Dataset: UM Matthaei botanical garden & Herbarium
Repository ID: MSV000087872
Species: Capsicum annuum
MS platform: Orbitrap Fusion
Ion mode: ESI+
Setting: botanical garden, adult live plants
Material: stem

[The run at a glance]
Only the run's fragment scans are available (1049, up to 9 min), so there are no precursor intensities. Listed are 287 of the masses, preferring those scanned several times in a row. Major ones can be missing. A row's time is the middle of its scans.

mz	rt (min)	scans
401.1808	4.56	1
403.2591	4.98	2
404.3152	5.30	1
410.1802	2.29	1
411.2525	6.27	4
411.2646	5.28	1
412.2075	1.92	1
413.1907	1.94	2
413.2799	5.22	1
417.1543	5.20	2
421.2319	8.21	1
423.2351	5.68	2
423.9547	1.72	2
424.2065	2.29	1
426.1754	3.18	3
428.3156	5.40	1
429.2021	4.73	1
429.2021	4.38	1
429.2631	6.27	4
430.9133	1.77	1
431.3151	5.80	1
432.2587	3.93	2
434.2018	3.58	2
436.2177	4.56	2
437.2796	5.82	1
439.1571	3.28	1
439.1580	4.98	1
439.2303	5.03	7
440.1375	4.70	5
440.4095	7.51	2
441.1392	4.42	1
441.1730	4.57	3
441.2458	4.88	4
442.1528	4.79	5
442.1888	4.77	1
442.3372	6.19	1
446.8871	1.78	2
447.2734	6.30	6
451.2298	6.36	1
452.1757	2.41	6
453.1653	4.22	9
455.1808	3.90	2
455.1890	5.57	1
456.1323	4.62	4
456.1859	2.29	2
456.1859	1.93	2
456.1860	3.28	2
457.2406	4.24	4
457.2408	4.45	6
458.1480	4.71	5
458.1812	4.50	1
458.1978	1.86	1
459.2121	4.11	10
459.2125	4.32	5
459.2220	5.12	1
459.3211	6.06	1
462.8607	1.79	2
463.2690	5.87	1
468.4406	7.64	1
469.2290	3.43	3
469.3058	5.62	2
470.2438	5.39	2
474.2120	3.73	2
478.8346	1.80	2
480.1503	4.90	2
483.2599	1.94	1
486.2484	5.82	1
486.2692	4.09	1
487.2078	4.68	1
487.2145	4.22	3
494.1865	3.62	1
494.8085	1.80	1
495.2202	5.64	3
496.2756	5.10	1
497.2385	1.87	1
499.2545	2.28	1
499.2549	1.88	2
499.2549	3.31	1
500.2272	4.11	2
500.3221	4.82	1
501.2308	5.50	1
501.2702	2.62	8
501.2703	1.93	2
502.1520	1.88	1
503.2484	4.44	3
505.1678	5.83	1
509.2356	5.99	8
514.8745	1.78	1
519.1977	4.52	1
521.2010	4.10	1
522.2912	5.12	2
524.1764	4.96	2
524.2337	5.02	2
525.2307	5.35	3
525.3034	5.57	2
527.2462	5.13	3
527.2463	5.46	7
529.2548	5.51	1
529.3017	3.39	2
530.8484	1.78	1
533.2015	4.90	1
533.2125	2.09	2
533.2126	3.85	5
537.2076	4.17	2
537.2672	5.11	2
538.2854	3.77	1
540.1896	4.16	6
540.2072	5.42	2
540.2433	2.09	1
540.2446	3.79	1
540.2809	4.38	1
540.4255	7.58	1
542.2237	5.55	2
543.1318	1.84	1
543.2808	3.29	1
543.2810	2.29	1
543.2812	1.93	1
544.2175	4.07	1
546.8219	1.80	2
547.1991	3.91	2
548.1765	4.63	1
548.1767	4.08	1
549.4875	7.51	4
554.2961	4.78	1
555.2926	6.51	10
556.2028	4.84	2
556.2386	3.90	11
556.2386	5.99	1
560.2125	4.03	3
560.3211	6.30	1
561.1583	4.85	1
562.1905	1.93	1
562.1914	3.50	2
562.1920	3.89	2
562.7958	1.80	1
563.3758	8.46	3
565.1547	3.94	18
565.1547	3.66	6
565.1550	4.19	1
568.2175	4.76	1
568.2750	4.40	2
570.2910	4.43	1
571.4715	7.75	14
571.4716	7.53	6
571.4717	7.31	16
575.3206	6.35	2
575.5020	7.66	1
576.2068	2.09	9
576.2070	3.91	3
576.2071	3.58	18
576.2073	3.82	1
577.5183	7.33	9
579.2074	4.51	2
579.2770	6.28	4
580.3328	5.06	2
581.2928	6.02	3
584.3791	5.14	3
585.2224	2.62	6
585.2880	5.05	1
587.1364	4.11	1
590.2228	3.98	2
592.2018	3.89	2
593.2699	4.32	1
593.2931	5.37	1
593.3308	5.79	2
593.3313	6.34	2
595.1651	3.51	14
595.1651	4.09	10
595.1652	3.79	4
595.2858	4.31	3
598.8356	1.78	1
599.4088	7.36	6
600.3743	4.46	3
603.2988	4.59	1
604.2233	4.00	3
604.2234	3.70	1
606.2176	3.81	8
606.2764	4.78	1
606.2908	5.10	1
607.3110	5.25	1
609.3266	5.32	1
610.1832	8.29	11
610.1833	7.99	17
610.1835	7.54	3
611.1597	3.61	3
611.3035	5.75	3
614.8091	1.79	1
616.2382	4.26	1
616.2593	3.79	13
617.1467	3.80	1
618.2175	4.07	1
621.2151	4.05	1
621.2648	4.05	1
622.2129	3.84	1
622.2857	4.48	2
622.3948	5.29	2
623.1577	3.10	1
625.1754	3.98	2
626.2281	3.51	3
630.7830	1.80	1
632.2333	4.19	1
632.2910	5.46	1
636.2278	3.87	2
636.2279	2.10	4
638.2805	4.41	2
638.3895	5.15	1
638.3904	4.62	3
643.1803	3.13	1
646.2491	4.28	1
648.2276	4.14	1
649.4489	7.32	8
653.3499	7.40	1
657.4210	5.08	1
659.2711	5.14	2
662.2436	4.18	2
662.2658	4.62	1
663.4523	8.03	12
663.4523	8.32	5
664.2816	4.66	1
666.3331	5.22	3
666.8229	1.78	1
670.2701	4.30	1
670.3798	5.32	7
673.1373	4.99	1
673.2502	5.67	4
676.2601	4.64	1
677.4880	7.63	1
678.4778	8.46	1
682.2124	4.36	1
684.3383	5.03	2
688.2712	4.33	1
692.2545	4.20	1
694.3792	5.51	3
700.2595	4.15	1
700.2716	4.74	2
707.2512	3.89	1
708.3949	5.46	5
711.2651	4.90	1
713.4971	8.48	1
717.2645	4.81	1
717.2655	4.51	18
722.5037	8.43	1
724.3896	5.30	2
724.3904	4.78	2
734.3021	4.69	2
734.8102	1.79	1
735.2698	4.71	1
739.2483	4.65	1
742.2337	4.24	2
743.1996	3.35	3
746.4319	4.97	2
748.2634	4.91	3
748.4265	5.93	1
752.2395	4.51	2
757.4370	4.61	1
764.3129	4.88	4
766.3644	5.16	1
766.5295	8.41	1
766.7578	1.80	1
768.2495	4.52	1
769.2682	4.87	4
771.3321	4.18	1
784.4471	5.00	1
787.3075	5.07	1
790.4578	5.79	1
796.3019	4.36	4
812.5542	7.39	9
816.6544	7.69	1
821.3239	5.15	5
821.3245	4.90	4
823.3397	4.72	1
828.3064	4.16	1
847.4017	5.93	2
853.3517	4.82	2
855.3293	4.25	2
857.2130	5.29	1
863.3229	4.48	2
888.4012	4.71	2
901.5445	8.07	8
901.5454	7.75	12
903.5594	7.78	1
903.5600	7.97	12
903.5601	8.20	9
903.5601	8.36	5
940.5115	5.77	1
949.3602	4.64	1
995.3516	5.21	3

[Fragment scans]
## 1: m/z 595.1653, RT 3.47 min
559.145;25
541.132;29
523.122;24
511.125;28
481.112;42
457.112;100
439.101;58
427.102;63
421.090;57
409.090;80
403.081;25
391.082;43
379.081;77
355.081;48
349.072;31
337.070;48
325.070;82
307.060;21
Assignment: Vicenin 2, C27H30O15, [M+H]+, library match (level 2). SMILES O=c1cc(-c2ccc(O)cc2)oc2c(C3OC(CO)C(O)C(O)C3O)c(O)c(C3OC(CO)C(O)C(O)C3O)c(O)c12. Class: Phenylpropanoids and polyketides / Flavonoids.
Peaks:
307.060: C18H11O5+
325.070: C18H13O6+
337.070: C19H13O6+
355.081: C19H15O7+
427.102: C22H19O9+
457.112: C23H21O10+
481.112: C25H21O10+
511.125: C26H23O11+
523.122: C27H23O11+
541.132: C27H25O12+
559.145: C27H27O13+

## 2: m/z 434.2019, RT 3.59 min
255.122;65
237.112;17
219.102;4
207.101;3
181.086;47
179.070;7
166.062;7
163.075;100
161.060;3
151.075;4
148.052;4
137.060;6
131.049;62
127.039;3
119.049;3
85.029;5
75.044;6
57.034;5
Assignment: Tentatively COc1cc(C=CCO)ccc1OC(CO)COC1OC(CO)C(O)C(O)C1O or a related isomer (C19H28O10, [M+NH4]+).
Structure candidates for C19H28O10 [M+NH4]+, most likely first:
COc1cc(C=CCO)ccc1OC(CO)COC1OC(CO)C(O)C(O)C1O (0.28)
COc1cc(C=CCOC(CO)COC2OC(CO)C(O)C(O)C2O)ccc1O (0.13)
other (0.59)
Peaks:
57.034: C3H5O+
75.044: C3H7O2+
85.029: C4H5O2+
131.049: C9H7O+
137.060: C8H9O2+
163.075: C10H11O2+
179.070: C10H11O3+
181.086: C10H13O3+
237.112: C13H17O4+
255.122: C13H19O5+

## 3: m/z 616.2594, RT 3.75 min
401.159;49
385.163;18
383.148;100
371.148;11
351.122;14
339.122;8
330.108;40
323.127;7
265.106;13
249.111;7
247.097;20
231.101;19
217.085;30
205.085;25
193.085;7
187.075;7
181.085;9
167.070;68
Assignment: Ion C28H42NO14+, likely [M+NH4]+ of C28H38O14; structure open.

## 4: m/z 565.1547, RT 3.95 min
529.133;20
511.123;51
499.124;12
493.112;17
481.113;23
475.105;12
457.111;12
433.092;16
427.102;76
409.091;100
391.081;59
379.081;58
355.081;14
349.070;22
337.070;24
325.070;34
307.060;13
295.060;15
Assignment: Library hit: Isoschaftoside; C26H28O14; [M+H]+; O=c1cc(-c2ccc(O)cc2)oc2c(C3OC(CO)C(O)C(O)C3O)c(O)c(C3OCC(O)C(O)C3O)c(O)c12. The spectrum does not separate it from Schaftoside (O=c1cc(-c2ccc(O)cc2)oc2c(C3OCC(O)C(O)C3O)c(O)c(C3OC(CO)C(O)C(O)C3O)c(O)c12).
Peaks:
295.060: C17H11O5+
307.060: C18H11O5+
325.070: C18H13O6+
337.070: C19H13O6+
355.081: C19H15O7+
427.102: C22H19O9+
433.092: C24H17O8+
481.113: C25H21O10+
493.112: C26H21O10+
499.124: C25H23O11+
511.123: C26H23O11+
529.133: C26H25O12+

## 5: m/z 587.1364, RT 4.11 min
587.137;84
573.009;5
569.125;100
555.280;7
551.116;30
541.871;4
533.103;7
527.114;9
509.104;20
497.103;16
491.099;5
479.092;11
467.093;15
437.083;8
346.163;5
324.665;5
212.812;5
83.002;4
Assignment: Tentatively Schaftoside, O=c1cc(-c2ccc(O)cc2)oc2c(C3OCC(O)C(O)C3O)c(O)c(C3OC(CO)C(O)C(O)C3O)c(O)c12 (C26H28O14, [M+Na]+).
Structure candidates for C26H28O14 [M+Na]+, most likely first:
Schaftoside, O=c1cc(-c2ccc(O)cc2)oc2c(C3OCC(O)C(O)C3O)c(O)c(C3OC(CO)C(O)C(O)C3O)c(O)c12 (0.60)
Isoschaftoside, O=c1cc(-c2ccc(O)cc2)oc2c(C3OC(CO)C(O)C(O)C3O)c(O)c(C3OCC(O)C(O)C3O)c(O)c12 (0.11)
COc1ccc(-c2cc(=O)c3c(O)c(C4OCC(O)C(O)C4O)c(O)c(C4OCC(O)C(O)C4O)c3o2)cc1O (0.03)
other (0.26)
Peaks:
437.083: C21H18NaO9+
467.093: C22H20NaO10+
497.103: C23H22NaO11+
509.104: C24H22NaO11+
527.114: C24H24NaO12+
569.125: C26H26NaO13+
587.137: C26H28NaO14+ precursor

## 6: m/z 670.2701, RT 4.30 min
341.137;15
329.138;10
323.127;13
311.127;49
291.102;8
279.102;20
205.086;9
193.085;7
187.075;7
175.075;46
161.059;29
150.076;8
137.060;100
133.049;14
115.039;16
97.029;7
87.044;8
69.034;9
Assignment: Tentatively COc1cc(C2Oc3c(OC)cc(C=CCO)cc3C2CO)ccc1OC1OC(CO)C(O)C(O)C1OC1OCC(O)(CO)C1O or a related isomer (C31H40O15, [M+NH4]+).
Structure candidates for C31H40O15 [M+NH4]+, most likely first:
COc1cc(C2Oc3c(OC)cc(C=CCO)cc3C2CO)ccc1OC1OC(CO)C(O)C(O)C1OC1OCC(O)(CO)C1O (0.34)
COc1cc(C2OCC3C(c4ccc(OC5OCC(O)(CO)C5O)c(OC)c4)OCC23)ccc1OC1OC(CO)C(O)C(O)C1O (0.05)
other (0.61)
Peaks:
69.034: C4H5O+
87.044: C4H7O2+
97.029: C5H5O2+
115.039: C5H7O3+
133.049: C5H9O4+
137.060: C8H9O2+
150.076: C5H12NO4+
161.059: C10H9O2+
175.075: C11H11O2+
187.075: C12H11O2+
193.085: C11H13O3+
205.086: C12H13O3+
279.102: C18H15O3+
291.102: C19H15O3+
311.127: C19H19O4+
323.127: C20H19O4+
329.138: C19H21O5+
341.137: C20H21O5+

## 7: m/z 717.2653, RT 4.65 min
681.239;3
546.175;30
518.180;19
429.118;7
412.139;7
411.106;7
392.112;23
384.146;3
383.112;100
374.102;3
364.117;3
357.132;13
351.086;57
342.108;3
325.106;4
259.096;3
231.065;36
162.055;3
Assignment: Ion C38H41N2O12+, likely [M+H]+ of C38H40N2O12; structure open. Likely class: Aryltetralin lignans.
Structure candidates for C38H40N2O12 [M+H]+, most likely first:
COc1cc(C2c3c(cc(OC)c(O)c3OC)C=C(C(=O)NCC(O)c3ccc(O)cc3)C2C(=O)NCC(O)c2ccc(O)cc2)cc(OC)c1O (in silico) (0.20)
other (0.80)
Peaks:
231.065: C13H11O4+
351.086: C20H15O6+
357.132: C20H21O6+
383.112: C21H19O7+
392.112: C22H18NO6+
411.106: C22H19O8+
412.139: C22H22NO7+
429.118: C22H21O9+
518.180: C29H28NO8+
546.175: C30H28NO9+

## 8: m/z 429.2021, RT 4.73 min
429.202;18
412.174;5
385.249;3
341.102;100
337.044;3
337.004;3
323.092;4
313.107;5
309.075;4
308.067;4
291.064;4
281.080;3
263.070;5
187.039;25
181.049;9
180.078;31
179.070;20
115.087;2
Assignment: Tentatively Carapanaubine, COC(=O)C1=COC(C)C2CN3CCC4(C(=O)Nc5cc(OC)c(OC)cc54)C3CC12 or a related isomer (C23H28N2O6, [M+H]+). A better scan would help confirm this.
Structure candidates for C23H28N2O6 [M+H]+, most likely first:
Carapanaubine, COC(=O)C1=COC(C)C2CN3CCC4(C(=O)Nc5cc(OC)c(OC)cc54)C3CC12 (0.25)
Isomajdine, COC(=O)C1=COC(C)C2CN3CCC4(C(=O)Nc5c4ccc(OC)c5OC)C3CC12 (0.18)
other (0.57)
Peaks:
179.070: C10H11O3+
180.078: C10H12O3+•
181.049: C9H9O4+
187.039: C11H7O3+
313.107: C18H17O5+
341.102: C19H17O6+
412.174: C23H26NO6+
429.202: C23H29N2O6+ precursor

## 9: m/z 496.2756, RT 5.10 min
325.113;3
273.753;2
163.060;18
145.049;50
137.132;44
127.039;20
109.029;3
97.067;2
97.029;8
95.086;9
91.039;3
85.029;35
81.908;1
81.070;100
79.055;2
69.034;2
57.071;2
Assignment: Tentatively Jasminoside N, CC(C)=CCCC(C)=CCOC1OC(COC2OC(CO)C(O)C(O)C2O)C(O)C(O)C1O or a related isomer (C22H38O11, [M+NH4]+). Likely class: Prenol lipids.
Structure candidates for C22H38O11 [M+NH4]+, most likely first:
Jasminoside N, CC(C)=CCCC(C)=CCOC1OC(COC2OC(CO)C(O)C(O)C2O)C(O)C(O)C1O (0.12)
C=CC(C)(CCC=C(C)C)OC1OC(CO)C(OC2OC(CO)C(O)C(O)C2O)C(O)C1O (0.09)
CC(C)=CCCC(C)=CCOC1OC(CO)C(OC2OC(CO)C(O)C(O)C2O)C(O)C1O (0.06)
C=CC(C)(CCC=C(C)C)OC1OC(COC2OC(CO)C(O)C(O)C2O)C(O)C(O)C1O (in silico) (0.03)
other (0.70)
Peaks:
81.070: C6H9+
85.029: C4H5O2+
95.086: C7H11+
97.029: C5H5O2+
127.039: C6H7O3+
137.132: C10H17+
145.049: C6H9O4+
163.060: C6H11O5+

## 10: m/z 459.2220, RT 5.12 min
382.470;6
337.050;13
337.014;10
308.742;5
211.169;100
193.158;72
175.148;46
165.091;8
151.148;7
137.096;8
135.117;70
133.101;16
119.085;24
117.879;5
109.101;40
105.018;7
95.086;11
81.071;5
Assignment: Tentatively CC1=CC(=O)CC(C)(C)C1CCC(C)OC1OC(COC(=O)CC(=O)O)C(O)C(O)C1O or a related isomer (C22H34O10, [M+H]+). Likely class: Fatty Acyls.
Peaks:
81.071: C6H9+
95.086: C7H11+
105.018: C3H5O4+
109.101: C8H13+
119.085: C9H11+
133.101: C10H13+
135.117: C10H15+
137.096: C9H13O+
151.148: C11H19+
165.091: C10H13O2+
175.148: C13H19+
193.158: C13H21O+
211.169: C13H23O2+

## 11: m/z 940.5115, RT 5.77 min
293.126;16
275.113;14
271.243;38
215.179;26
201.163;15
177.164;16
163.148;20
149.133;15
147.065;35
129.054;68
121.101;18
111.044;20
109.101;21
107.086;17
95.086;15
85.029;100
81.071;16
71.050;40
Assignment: Hexsose-deoxyHexose + Hexsose-deoxyHexose + C20H32, C=CC(C)(CCC=C(C)CCC=C(C)CCC=C(C)COC1OC(COC2OC(C)C(O)C(O)C2O)C(O)C(O)C1O)OC1OC(CO)C(OC2OC(C)C(O)C(O)C2O)C(O)C1O or a close isomer (C44H74O20, [M+NH4]+). Likely class: Prenol lipids.
Peaks:
71.050: C4H7O+
81.071: C6H9+
85.029: C4H5O2+
95.086: C7H11+
107.086: C8H11+
109.101: C8H13+
111.044: C6H7O2+
121.101: C9H13+
129.054: C6H9O3+
147.065: C6H11O4+
149.133: C11H17+
163.148: C12H19+
177.164: C13H21+
201.163: C15H21+
215.179: C16H23+
275.113: C12H19O7+
293.126: C15H19NO5+•

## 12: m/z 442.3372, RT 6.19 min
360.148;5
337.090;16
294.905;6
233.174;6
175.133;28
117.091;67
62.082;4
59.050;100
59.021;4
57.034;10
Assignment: [M+NH4]+ of C21H44O8, probably PPG (7), CC(O)COC(C)COC(C)COC(C)COC(C)COC(C)COC(C)CO. Likely class: Organooxygen compounds.
Structure candidates for C21H44O8 [M+NH4]+, most likely first:
PPG (7), CC(O)COC(C)COC(C)COC(C)COC(C)COC(C)COC(C)CO (0.84)
CC(O)COCC(C)OCC(C)OCC(C)OCC(C)OCC(C)OCC(C)O (0.03)
other (0.13)
Peaks:
57.034: C3H5O+
59.050: C3H7O+
117.091: C6H13O2+
175.133: C9H19O3+
233.174: C12H25O4+

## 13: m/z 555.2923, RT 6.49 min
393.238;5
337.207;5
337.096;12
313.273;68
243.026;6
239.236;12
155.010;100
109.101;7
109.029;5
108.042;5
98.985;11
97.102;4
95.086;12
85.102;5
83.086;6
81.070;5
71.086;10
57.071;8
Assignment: Likely the lipid LPI 16:0 (C25H49O12P, [M+H-H2O]+).
Peaks:
57.071: C4H9+
71.086: C5H11+
81.070: C6H9+
83.086: C6H11+
85.102: C6H13+
95.086: C7H11+
97.102: C7H13+
98.985: H4O4P+
109.101: C8H13+
155.010: C3H8O5P+
239.236: C16H31O+
243.026: C6H12O8P+
313.273: C19H37O3+

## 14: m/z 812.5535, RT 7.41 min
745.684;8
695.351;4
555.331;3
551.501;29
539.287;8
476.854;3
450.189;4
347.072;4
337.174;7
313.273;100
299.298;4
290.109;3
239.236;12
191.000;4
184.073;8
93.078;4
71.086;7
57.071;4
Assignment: SQDG 16:0_16:0, C41H78O12S, [M+NH4]+; sulfoquinovosyldiacylglycerol by its class-specific fragments.
Peaks:
57.071: C4H9+
71.086: C5H11+
239.236: C16H31O+
313.273: C19H37O3+
539.287: C25H47O10S+
551.501: C35H67O4+

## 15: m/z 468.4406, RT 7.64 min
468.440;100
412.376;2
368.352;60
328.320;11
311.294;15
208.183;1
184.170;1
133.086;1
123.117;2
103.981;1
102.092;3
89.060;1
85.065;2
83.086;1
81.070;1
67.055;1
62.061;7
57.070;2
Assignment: Likely CCCCCCCCCCCCCCCCCC(=O)OCCN1C(C)(C)CC(O)CC1(C)C or a close isomer (C29H57NO3, [M+H]+).
Peaks:
62.061: C2H8NO+
102.092: C5H12NO+
123.117: C9H15+
311.294: C20H39O2+
328.320: C20H42NO2+
368.352: C23H46NO2+
468.440: C29H58NO3+ precursor

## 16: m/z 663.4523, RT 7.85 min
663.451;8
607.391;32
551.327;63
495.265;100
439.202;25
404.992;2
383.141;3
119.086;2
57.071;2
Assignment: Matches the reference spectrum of Tris(2,4-di-tert-butylphenyl)phosphate. Formula C42H63O4P, ion [M+H]+, structure CC(C)(C)c1ccc(OP(=O)(Oc2ccc(C(C)(C)C)cc2C(C)(C)C)Oc2ccc(C(C)(C)C)cc2C(C)(C)C)c(C(C)(C)C)c1. Isomers are not excluded. (Organic acids and derivatives > Organic phosphoric acids and derivatives).
Peaks:
383.141: C22H24O4P+
439.202: C26H32O4P+
495.265: C30H40O4P+
551.327: C34H48O4P+
607.391: C38H56O4P+
663.451: C42H64O4P+ precursor

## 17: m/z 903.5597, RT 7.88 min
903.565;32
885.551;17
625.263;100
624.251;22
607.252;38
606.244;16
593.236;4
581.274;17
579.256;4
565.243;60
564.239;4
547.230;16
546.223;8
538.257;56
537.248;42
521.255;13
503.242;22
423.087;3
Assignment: Tentatively C=Cc1c(C)c2cc3nc(c4c5nc(cc6[nH]c(cc1[nH]2)c(C)c6CC)C(C)=C5C(=O)OC4(O)C(=O)OC)C(CCC(=O)OCC=C(C)CCCC(C)CCCC(C)CCCC(C)C)C3C or a related isomer (C55H74N4O7, [M+H]+). Likely class: Tetrapyrroles and derivatives.
Peaks:
521.255: C32H33N4O3+
537.248: C32H33N4O4+
538.257: C34H36NO5+
546.223: C30H32N3O7+
547.230: C30H33N3O7+•
564.239: C35H34NO6+
565.243: C33H33N4O5+
581.274: C34H37N4O5+
625.263: C35H37N4O7+
885.551: C55H73N4O6+
903.565: C55H75N4O7+ precursor

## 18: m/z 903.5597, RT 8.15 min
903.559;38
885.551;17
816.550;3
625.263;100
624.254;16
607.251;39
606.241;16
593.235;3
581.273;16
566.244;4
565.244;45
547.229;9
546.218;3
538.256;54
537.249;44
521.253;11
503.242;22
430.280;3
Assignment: Tentatively C=Cc1c(C)c2cc3nc(c4c5nc(cc6[nH]c(cc1[nH]2)c(C)c6CC)C(C)=C5C(=O)OC4(O)C(=O)OC)C(CCC(=O)OCC=C(C)CCCC(C)CCCC(C)CCCC(C)C)C3C or a related isomer (C55H74N4O7, [M+H]+). Likely class: Tetrapyrroles and derivatives.
Peaks:
537.249: C32H33N4O4+
565.244: C33H33N4O5+
625.263: C35H37N4O7+
885.551: C55H73N4O6+
903.559: C55H75N4O7+ precursor

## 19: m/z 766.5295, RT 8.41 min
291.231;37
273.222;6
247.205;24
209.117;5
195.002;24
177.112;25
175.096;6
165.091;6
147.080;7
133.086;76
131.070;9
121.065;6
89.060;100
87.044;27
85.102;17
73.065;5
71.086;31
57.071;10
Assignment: Tentatively CCCCCCCCCc1ccc(OCCOCCOCCOCCOCCOCCOCCOCCOCCOCCOCCOCCO)cc1 or a related isomer (C39H72O13, [M+NH4]+). Likely class: Phenol ethers.
Structure candidates for C39H72O13 [M+NH4]+, most likely first:
CCCCCCCCCc1ccc(OCCOCCOCCOCCOCCOCCOCCOCCOCCOCCOCCOCCO)cc1 (0.34)
CCCCCCC(C)(C)c1ccc(OCCOCCOCCOCCOCCOCCOCCOCCOCCOCCOCCOCCO)cc1 (0.10)
CCC(C)CCC(CC)c1ccc(OCCOCCOCCOCCOCCOCCOCCOCCOCCOCCOCCOCCO)cc1 (0.06)
CCCCC(CCCC)c1ccc(OCCOCCOCCOCCOCCOCCOCCOCCOCCOCCOCCOCCO)cc1 (0.03)
other (0.47)
Peaks:
57.071: C4H9+
71.086: C5H11+
73.065: C4H9O+
85.102: C6H13+
87.044: C4H7O2+
89.060: C4H9O2+
121.065: C8H9O+
131.070: C6H11O3+
133.086: C6H13O3+
147.080: C10H11O+
165.091: C10H13O2+
175.096: C8H15O4+
177.112: C8H17O4+
209.117: C12H17O3+
247.205: C17H27O+
273.222: C19H29O+
291.231: C19H31O2+

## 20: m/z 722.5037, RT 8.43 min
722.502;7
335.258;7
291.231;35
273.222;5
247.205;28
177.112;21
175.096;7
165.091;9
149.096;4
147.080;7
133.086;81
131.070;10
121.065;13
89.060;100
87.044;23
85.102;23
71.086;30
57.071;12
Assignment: Tentatively CCCCCCCCCc1ccc(OCCOCCOCCOCCOCCOCCOCCOCCOCCOCCOCCO)cc1 or a related isomer (C37H68O12, [M+NH4]+). Likely class: Phenol ethers.
Structure candidates for C37H68O12 [M+NH4]+, most likely first:
CCCCCCCCCc1ccc(OCCOCCOCCOCCOCCOCCOCCOCCOCCOCCOCCO)cc1 (0.37)
CCCCCCC(C)(C)c1ccc(OCCOCCOCCOCCOCCOCCOCCOCCOCCOCCOCCO)cc1 (0.11)
CCC(C)CCC(CC)c1ccc(OCCOCCOCCOCCOCCOCCOCCOCCOCCOCCOCCO)cc1 (0.06)
other (0.46)
Peaks:
57.071: C4H9+
71.086: C5H11+
85.102: C6H13+
87.044: C4H7O2+
89.060: C4H9O2+
121.065: C8H9O+
131.070: C6H11O3+
133.086: C6H13O3+
147.080: C10H11O+
149.096: C10H13O+
165.091: C10H13O2+
175.096: C8H15O4+
177.112: C8H17O4+
247.205: C17H27O+
273.222: C19H29O+
291.231: C19H31O2+
335.258: C21H35O3+
722.502: C37H72NO12+ precursor

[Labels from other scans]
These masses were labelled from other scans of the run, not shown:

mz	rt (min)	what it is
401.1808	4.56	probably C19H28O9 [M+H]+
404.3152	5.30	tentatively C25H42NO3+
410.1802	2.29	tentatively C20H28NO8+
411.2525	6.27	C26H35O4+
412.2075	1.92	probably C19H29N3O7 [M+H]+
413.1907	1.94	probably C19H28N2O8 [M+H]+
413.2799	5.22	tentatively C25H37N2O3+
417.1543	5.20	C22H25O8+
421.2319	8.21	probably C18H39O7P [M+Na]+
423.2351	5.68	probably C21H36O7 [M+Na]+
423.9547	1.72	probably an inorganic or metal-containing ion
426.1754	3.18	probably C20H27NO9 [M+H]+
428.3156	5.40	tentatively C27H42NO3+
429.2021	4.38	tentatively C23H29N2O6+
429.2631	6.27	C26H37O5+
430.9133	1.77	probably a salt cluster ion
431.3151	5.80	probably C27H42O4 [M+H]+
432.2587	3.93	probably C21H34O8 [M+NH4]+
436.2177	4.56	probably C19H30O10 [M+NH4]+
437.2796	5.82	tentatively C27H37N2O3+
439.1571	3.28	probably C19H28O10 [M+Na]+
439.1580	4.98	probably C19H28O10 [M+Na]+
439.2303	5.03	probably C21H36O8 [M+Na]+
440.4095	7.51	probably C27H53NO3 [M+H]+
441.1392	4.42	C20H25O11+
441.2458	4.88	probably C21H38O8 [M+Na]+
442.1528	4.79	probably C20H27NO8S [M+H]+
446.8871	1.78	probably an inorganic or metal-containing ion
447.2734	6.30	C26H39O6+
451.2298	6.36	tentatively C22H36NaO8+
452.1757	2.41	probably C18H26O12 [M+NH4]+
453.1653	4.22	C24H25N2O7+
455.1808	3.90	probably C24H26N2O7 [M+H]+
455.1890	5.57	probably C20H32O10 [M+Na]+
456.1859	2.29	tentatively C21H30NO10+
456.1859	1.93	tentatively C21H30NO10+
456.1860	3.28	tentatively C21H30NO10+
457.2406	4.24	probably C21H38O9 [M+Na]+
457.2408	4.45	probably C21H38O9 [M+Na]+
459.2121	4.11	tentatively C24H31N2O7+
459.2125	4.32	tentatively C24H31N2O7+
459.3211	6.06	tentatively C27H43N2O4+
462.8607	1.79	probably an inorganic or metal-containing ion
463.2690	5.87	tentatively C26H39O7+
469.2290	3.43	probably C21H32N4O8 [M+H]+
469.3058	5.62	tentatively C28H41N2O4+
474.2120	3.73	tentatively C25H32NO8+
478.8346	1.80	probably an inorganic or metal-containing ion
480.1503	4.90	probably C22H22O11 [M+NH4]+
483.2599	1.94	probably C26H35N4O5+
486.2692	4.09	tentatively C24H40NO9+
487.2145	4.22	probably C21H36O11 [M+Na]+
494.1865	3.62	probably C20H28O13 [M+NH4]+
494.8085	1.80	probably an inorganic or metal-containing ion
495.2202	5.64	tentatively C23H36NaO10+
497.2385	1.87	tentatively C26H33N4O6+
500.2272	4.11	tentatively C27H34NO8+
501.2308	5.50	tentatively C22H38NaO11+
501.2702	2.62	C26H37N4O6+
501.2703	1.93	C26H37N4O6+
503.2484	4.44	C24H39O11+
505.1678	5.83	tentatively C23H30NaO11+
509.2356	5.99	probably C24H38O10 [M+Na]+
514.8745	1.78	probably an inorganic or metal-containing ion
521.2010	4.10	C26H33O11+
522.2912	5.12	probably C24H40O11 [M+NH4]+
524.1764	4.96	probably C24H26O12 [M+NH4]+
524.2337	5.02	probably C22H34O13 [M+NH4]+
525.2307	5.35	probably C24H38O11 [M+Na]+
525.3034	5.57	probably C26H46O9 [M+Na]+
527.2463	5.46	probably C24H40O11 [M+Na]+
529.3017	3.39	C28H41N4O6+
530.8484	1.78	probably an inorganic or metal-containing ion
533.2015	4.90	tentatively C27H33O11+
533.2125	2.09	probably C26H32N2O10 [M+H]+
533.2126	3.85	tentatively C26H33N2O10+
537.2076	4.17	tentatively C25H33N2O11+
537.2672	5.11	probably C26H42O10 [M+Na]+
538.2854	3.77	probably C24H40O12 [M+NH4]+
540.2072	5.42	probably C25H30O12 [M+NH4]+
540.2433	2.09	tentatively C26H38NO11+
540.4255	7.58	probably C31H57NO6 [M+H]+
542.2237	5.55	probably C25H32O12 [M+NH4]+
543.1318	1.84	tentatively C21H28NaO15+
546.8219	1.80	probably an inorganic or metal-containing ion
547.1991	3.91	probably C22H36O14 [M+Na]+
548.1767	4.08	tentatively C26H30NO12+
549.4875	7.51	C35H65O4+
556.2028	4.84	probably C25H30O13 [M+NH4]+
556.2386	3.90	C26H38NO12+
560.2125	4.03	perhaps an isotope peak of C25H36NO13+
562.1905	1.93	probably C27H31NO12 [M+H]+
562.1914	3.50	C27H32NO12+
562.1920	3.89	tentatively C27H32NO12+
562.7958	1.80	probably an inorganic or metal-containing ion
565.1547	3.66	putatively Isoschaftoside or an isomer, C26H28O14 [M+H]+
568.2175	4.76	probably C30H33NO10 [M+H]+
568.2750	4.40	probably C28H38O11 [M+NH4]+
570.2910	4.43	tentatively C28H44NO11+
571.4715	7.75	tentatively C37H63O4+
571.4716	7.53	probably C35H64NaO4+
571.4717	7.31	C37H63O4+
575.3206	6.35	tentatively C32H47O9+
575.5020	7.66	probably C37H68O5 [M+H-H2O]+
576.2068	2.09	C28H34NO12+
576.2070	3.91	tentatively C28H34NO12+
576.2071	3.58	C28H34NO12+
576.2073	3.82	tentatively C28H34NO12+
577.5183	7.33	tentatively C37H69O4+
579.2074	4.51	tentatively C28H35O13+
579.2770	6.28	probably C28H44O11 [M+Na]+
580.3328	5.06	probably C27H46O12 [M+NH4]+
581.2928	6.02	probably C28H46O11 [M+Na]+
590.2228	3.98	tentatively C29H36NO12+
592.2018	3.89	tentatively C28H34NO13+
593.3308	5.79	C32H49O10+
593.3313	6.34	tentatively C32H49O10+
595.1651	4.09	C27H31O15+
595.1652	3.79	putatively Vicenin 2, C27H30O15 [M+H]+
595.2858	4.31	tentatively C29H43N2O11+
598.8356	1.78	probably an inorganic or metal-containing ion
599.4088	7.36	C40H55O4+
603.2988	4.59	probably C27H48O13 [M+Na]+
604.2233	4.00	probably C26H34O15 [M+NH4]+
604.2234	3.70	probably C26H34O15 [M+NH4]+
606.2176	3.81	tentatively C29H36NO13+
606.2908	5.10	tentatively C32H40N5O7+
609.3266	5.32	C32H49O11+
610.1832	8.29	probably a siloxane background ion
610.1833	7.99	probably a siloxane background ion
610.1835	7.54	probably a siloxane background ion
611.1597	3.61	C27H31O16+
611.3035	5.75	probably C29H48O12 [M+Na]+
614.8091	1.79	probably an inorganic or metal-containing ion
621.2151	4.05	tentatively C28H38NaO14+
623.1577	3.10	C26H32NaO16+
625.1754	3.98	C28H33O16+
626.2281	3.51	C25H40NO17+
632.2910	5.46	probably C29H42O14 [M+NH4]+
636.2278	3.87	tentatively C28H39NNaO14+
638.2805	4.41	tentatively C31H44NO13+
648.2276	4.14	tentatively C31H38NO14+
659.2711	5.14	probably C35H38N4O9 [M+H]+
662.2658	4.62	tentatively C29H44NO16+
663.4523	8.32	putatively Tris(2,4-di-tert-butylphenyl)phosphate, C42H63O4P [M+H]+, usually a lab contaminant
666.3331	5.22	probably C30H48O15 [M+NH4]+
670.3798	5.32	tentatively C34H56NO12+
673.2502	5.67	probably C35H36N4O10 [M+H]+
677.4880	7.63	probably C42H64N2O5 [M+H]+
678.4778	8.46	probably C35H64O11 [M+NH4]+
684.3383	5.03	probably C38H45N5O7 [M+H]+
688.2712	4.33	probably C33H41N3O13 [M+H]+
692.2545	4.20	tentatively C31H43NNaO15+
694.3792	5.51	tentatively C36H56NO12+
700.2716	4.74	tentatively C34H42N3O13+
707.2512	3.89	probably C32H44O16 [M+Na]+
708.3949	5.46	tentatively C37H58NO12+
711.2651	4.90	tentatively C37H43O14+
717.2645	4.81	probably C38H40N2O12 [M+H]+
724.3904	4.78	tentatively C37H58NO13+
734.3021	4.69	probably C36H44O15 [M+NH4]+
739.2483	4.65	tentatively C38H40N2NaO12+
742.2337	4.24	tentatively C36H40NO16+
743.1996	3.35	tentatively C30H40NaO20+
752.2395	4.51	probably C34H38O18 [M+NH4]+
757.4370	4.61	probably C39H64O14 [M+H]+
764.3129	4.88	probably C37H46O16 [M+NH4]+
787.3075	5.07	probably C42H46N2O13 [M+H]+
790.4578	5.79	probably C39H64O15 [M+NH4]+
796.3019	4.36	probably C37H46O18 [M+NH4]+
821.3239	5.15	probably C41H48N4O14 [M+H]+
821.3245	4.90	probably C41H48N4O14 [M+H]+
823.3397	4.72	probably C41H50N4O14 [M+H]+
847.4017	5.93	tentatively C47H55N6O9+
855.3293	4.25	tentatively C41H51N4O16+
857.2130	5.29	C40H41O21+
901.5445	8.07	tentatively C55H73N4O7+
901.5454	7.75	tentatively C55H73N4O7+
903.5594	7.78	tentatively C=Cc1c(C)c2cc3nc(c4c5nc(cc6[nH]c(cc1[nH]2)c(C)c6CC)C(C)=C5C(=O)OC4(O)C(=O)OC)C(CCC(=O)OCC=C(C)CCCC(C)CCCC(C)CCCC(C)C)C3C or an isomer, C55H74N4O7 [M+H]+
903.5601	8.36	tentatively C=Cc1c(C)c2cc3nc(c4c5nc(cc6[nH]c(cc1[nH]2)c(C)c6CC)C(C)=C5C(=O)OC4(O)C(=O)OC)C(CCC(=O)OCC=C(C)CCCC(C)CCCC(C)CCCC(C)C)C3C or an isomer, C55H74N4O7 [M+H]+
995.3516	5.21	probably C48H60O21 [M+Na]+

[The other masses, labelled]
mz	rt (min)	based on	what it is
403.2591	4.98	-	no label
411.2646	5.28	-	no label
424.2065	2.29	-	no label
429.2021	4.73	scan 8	tentatively Carapanaubine or an isomer, C23H28N2O6 [M+H]+
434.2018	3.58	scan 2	tentatively COc1cc(C=CCO)ccc1OC(CO)COC1OC(CO)C(O)C(O)C1O or an isomer, C19H28O10 [M+NH4]+
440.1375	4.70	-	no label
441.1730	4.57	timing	probably [M+Na]+ of the molecule that gives 436.2177 (C19H30O10)
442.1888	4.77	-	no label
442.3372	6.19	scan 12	likely PPG (7), C21H44O8 [M+NH4]+, usually a lab contaminant
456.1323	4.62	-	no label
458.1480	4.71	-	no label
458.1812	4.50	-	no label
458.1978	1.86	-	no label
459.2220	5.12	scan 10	tentatively CC1=CC(=O)CC(C)(C)C1CCC(C)OC1OC(COC(=O)CC(=O)O)C(O)C(O)C1O or an isomer, C22H34O10 [M+H]+
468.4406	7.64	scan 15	likely CCCCCCCCCCCCCCCCCC(=O)OCCN1C(C)(C)CC(O)CC1(C)C or an isomer, C29H57NO3 [M+H]+, usually a lab contaminant
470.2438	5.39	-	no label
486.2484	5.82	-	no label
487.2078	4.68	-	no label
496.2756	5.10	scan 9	tentatively Jasminoside N or an isomer, C22H38O11 [M+NH4]+
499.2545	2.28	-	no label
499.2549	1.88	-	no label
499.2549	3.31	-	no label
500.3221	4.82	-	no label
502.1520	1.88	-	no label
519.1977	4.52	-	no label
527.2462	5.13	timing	probably [M+Na]+ of the molecule that gives 522.2912 (C24H40O11)
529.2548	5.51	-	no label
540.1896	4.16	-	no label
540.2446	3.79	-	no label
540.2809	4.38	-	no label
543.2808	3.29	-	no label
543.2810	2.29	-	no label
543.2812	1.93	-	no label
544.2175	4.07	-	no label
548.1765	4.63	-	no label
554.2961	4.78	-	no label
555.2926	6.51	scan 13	likely LPI 16:0, C25H49O12P [M+H-H2O]+
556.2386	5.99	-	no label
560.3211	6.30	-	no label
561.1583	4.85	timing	probably [M+Na]+ of the molecule that gives 556.2028 (C25H30O13)
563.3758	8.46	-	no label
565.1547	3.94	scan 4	putatively Isoschaftoside or an isomer, C26H28O14 [M+H]+
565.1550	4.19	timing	probably [M+H]+ of the molecule that gives 587.1364 (tentatively Schaftoside)
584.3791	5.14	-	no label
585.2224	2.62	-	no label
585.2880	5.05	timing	probably [M+Na]+ of the molecule that gives 580.3328 (C27H46O12)
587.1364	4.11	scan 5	tentatively Schaftoside, C26H28O14 [M+Na]+
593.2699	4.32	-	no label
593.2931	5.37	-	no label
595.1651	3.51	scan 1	putatively Vicenin 2, C27H30O15 [M+H]+
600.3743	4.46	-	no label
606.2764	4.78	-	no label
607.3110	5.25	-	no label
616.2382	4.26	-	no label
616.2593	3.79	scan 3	probably C28H38O14 [M+NH4]+
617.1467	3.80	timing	probably [M+Na]+ of the molecule that gives 595.1652 (putatively Vicenin 2)
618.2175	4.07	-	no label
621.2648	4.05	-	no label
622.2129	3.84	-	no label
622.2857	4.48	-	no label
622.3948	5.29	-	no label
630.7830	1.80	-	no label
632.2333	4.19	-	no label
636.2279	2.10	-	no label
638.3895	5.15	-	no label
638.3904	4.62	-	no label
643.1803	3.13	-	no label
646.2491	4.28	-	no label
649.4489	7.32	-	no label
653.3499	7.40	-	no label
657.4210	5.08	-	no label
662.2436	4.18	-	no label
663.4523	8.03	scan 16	putatively Tris(2,4-di-tert-butylphenyl)phosphate, C42H63O4P [M+H]+, usually a lab contaminant
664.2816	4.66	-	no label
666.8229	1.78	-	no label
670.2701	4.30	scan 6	tentatively COc1cc(C2Oc3c(OC)cc(C=CCO)cc3C2CO)ccc1OC1OC(CO)C(O)C(O)C1OC1OCC(O)(CO)C1O or an isomer, C31H40O15 [M+NH4]+
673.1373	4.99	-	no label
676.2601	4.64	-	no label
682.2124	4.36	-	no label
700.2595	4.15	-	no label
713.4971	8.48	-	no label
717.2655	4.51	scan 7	probably C38H40N2O12 [M+H]+
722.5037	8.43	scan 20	tentatively CCCCCCCCCc1ccc(OCCOCCOCCOCCOCCOCCOCCOCCOCCOCCOCCO)cc1 or an isomer, C37H68O12 [M+NH4]+, usually a lab contaminant
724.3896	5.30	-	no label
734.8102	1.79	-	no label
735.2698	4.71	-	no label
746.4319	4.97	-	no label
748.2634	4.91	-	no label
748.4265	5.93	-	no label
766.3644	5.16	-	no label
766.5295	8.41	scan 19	tentatively CCCCCCCCCc1ccc(OCCOCCOCCOCCOCCOCCOCCOCCOCCOCCOCCOCCO)cc1 or an isomer, C39H72O13 [M+NH4]+, usually a lab contaminant
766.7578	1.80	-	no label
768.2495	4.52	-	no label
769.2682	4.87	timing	probably [M+Na]+ of the molecule that gives 764.3129 (C37H46O16)
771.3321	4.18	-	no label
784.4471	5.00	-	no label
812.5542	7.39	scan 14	SQDG 16:0_16:0, C41H78O12S [M+NH4]+
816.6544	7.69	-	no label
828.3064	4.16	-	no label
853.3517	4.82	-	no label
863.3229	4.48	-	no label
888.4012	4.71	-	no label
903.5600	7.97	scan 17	tentatively C=Cc1c(C)c2cc3nc(c4c5nc(cc6[nH]c(cc1[nH]2)c(C)c6CC)C(C)=C5C(=O)OC4(O)C(=O)OC)C(CCC(=O)OCC=C(C)CCCC(C)CCCC(C)CCCC(C)C)C3C or an isomer, C55H74N4O7 [M+H]+
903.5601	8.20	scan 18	tentatively C=Cc1c(C)c2cc3nc(c4c5nc(cc6[nH]c(cc1[nH]2)c(C)c6CC)C(C)=C5C(=O)OC4(O)C(=O)OC)C(CCC(=O)OCC=C(C)CCCC(C)CCCC(C)CCCC(C)C)C3C or an isomer, C55H74N4O7 [M+H]+
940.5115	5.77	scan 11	Hexsose-deoxyHexose + Hexsose-deoxyHexose + C20H32 or an isomer, C44H74O20 [M+NH4]+
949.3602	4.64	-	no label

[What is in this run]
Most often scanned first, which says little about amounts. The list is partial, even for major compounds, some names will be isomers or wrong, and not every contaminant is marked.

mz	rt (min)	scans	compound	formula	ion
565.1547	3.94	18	putatively Isoschaftoside or an isomer	C26H28O14	[M+H]+
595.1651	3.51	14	putatively Vicenin 2	C27H30O15	[M+H]+
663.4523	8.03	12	putatively Tris(2,4-di-tert-butylphenyl)phosphate, usually a lab contaminant	C42H63O4P	[M+H]+
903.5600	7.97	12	tentatively C=Cc1c(C)c2cc3nc(c4c5nc(cc6[nH]c(cc1[nH]2)c(C)c6CC)C(C)=C5C(=O)OC4(O)C(=O)OC)C(CCC(=O)OCC=C(C)CCCC(C)CCCC(C)CCCC(C)C)C3C or an isomer	C55H74N4O7	[M+H]+
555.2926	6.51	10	likely LPI 16:0	C25H49O12P	[M+H-H2O]+
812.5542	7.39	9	SQDG 16:0_16:0	C41H78O12S	[M+NH4]+
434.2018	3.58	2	tentatively COc1cc(C=CCO)ccc1OC(CO)COC1OC(CO)C(O)C(O)C1O or an isomer	C19H28O10	[M+NH4]+
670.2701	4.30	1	tentatively COc1cc(C2Oc3c(OC)cc(C=CCO)cc3C2CO)ccc1OC1OC(CO)C(O)C(O)C1OC1OCC(O)(CO)C1O or an isomer	C31H40O15	[M+NH4]+
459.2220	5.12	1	tentatively CC1=CC(=O)CC(C)(C)C1CCC(C)OC1OC(COC(=O)CC(=O)O)C(O)C(O)C1O or an isomer	C22H34O10	[M+H]+
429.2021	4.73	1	tentatively Carapanaubine or an isomer	C23H28N2O6	[M+H]+
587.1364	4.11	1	tentatively Schaftoside	C26H28O14	[M+Na]+
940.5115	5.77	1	Hexsose-deoxyHexose + Hexsose-deoxyHexose + C20H32 or an isomer	C44H74O20	[M+NH4]+
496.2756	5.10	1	tentatively Jasminoside N or an isomer	C22H38O11	[M+NH4]+
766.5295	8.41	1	tentatively CCCCCCCCCc1ccc(OCCOCCOCCOCCOCCOCCOCCOCCOCCOCCOCCOCCO)cc1 or an isomer, usually a lab contaminant	C39H72O13	[M+NH4]+
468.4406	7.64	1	likely CCCCCCCCCCCCCCCCCC(=O)OCCN1C(C)(C)CC(O)CC1(C)C or an isomer, usually a lab contaminant	C29H57NO3	[M+H]+
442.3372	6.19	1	likely PPG (7), usually a lab contaminant	C21H44O8	[M+NH4]+
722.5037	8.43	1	tentatively CCCCCCCCCc1ccc(OCCOCCOCCOCCOCCOCCOCCOCCOCCOCCOCCO)cc1 or an isomer, usually a lab contaminant	C37H68O12	[M+NH4]+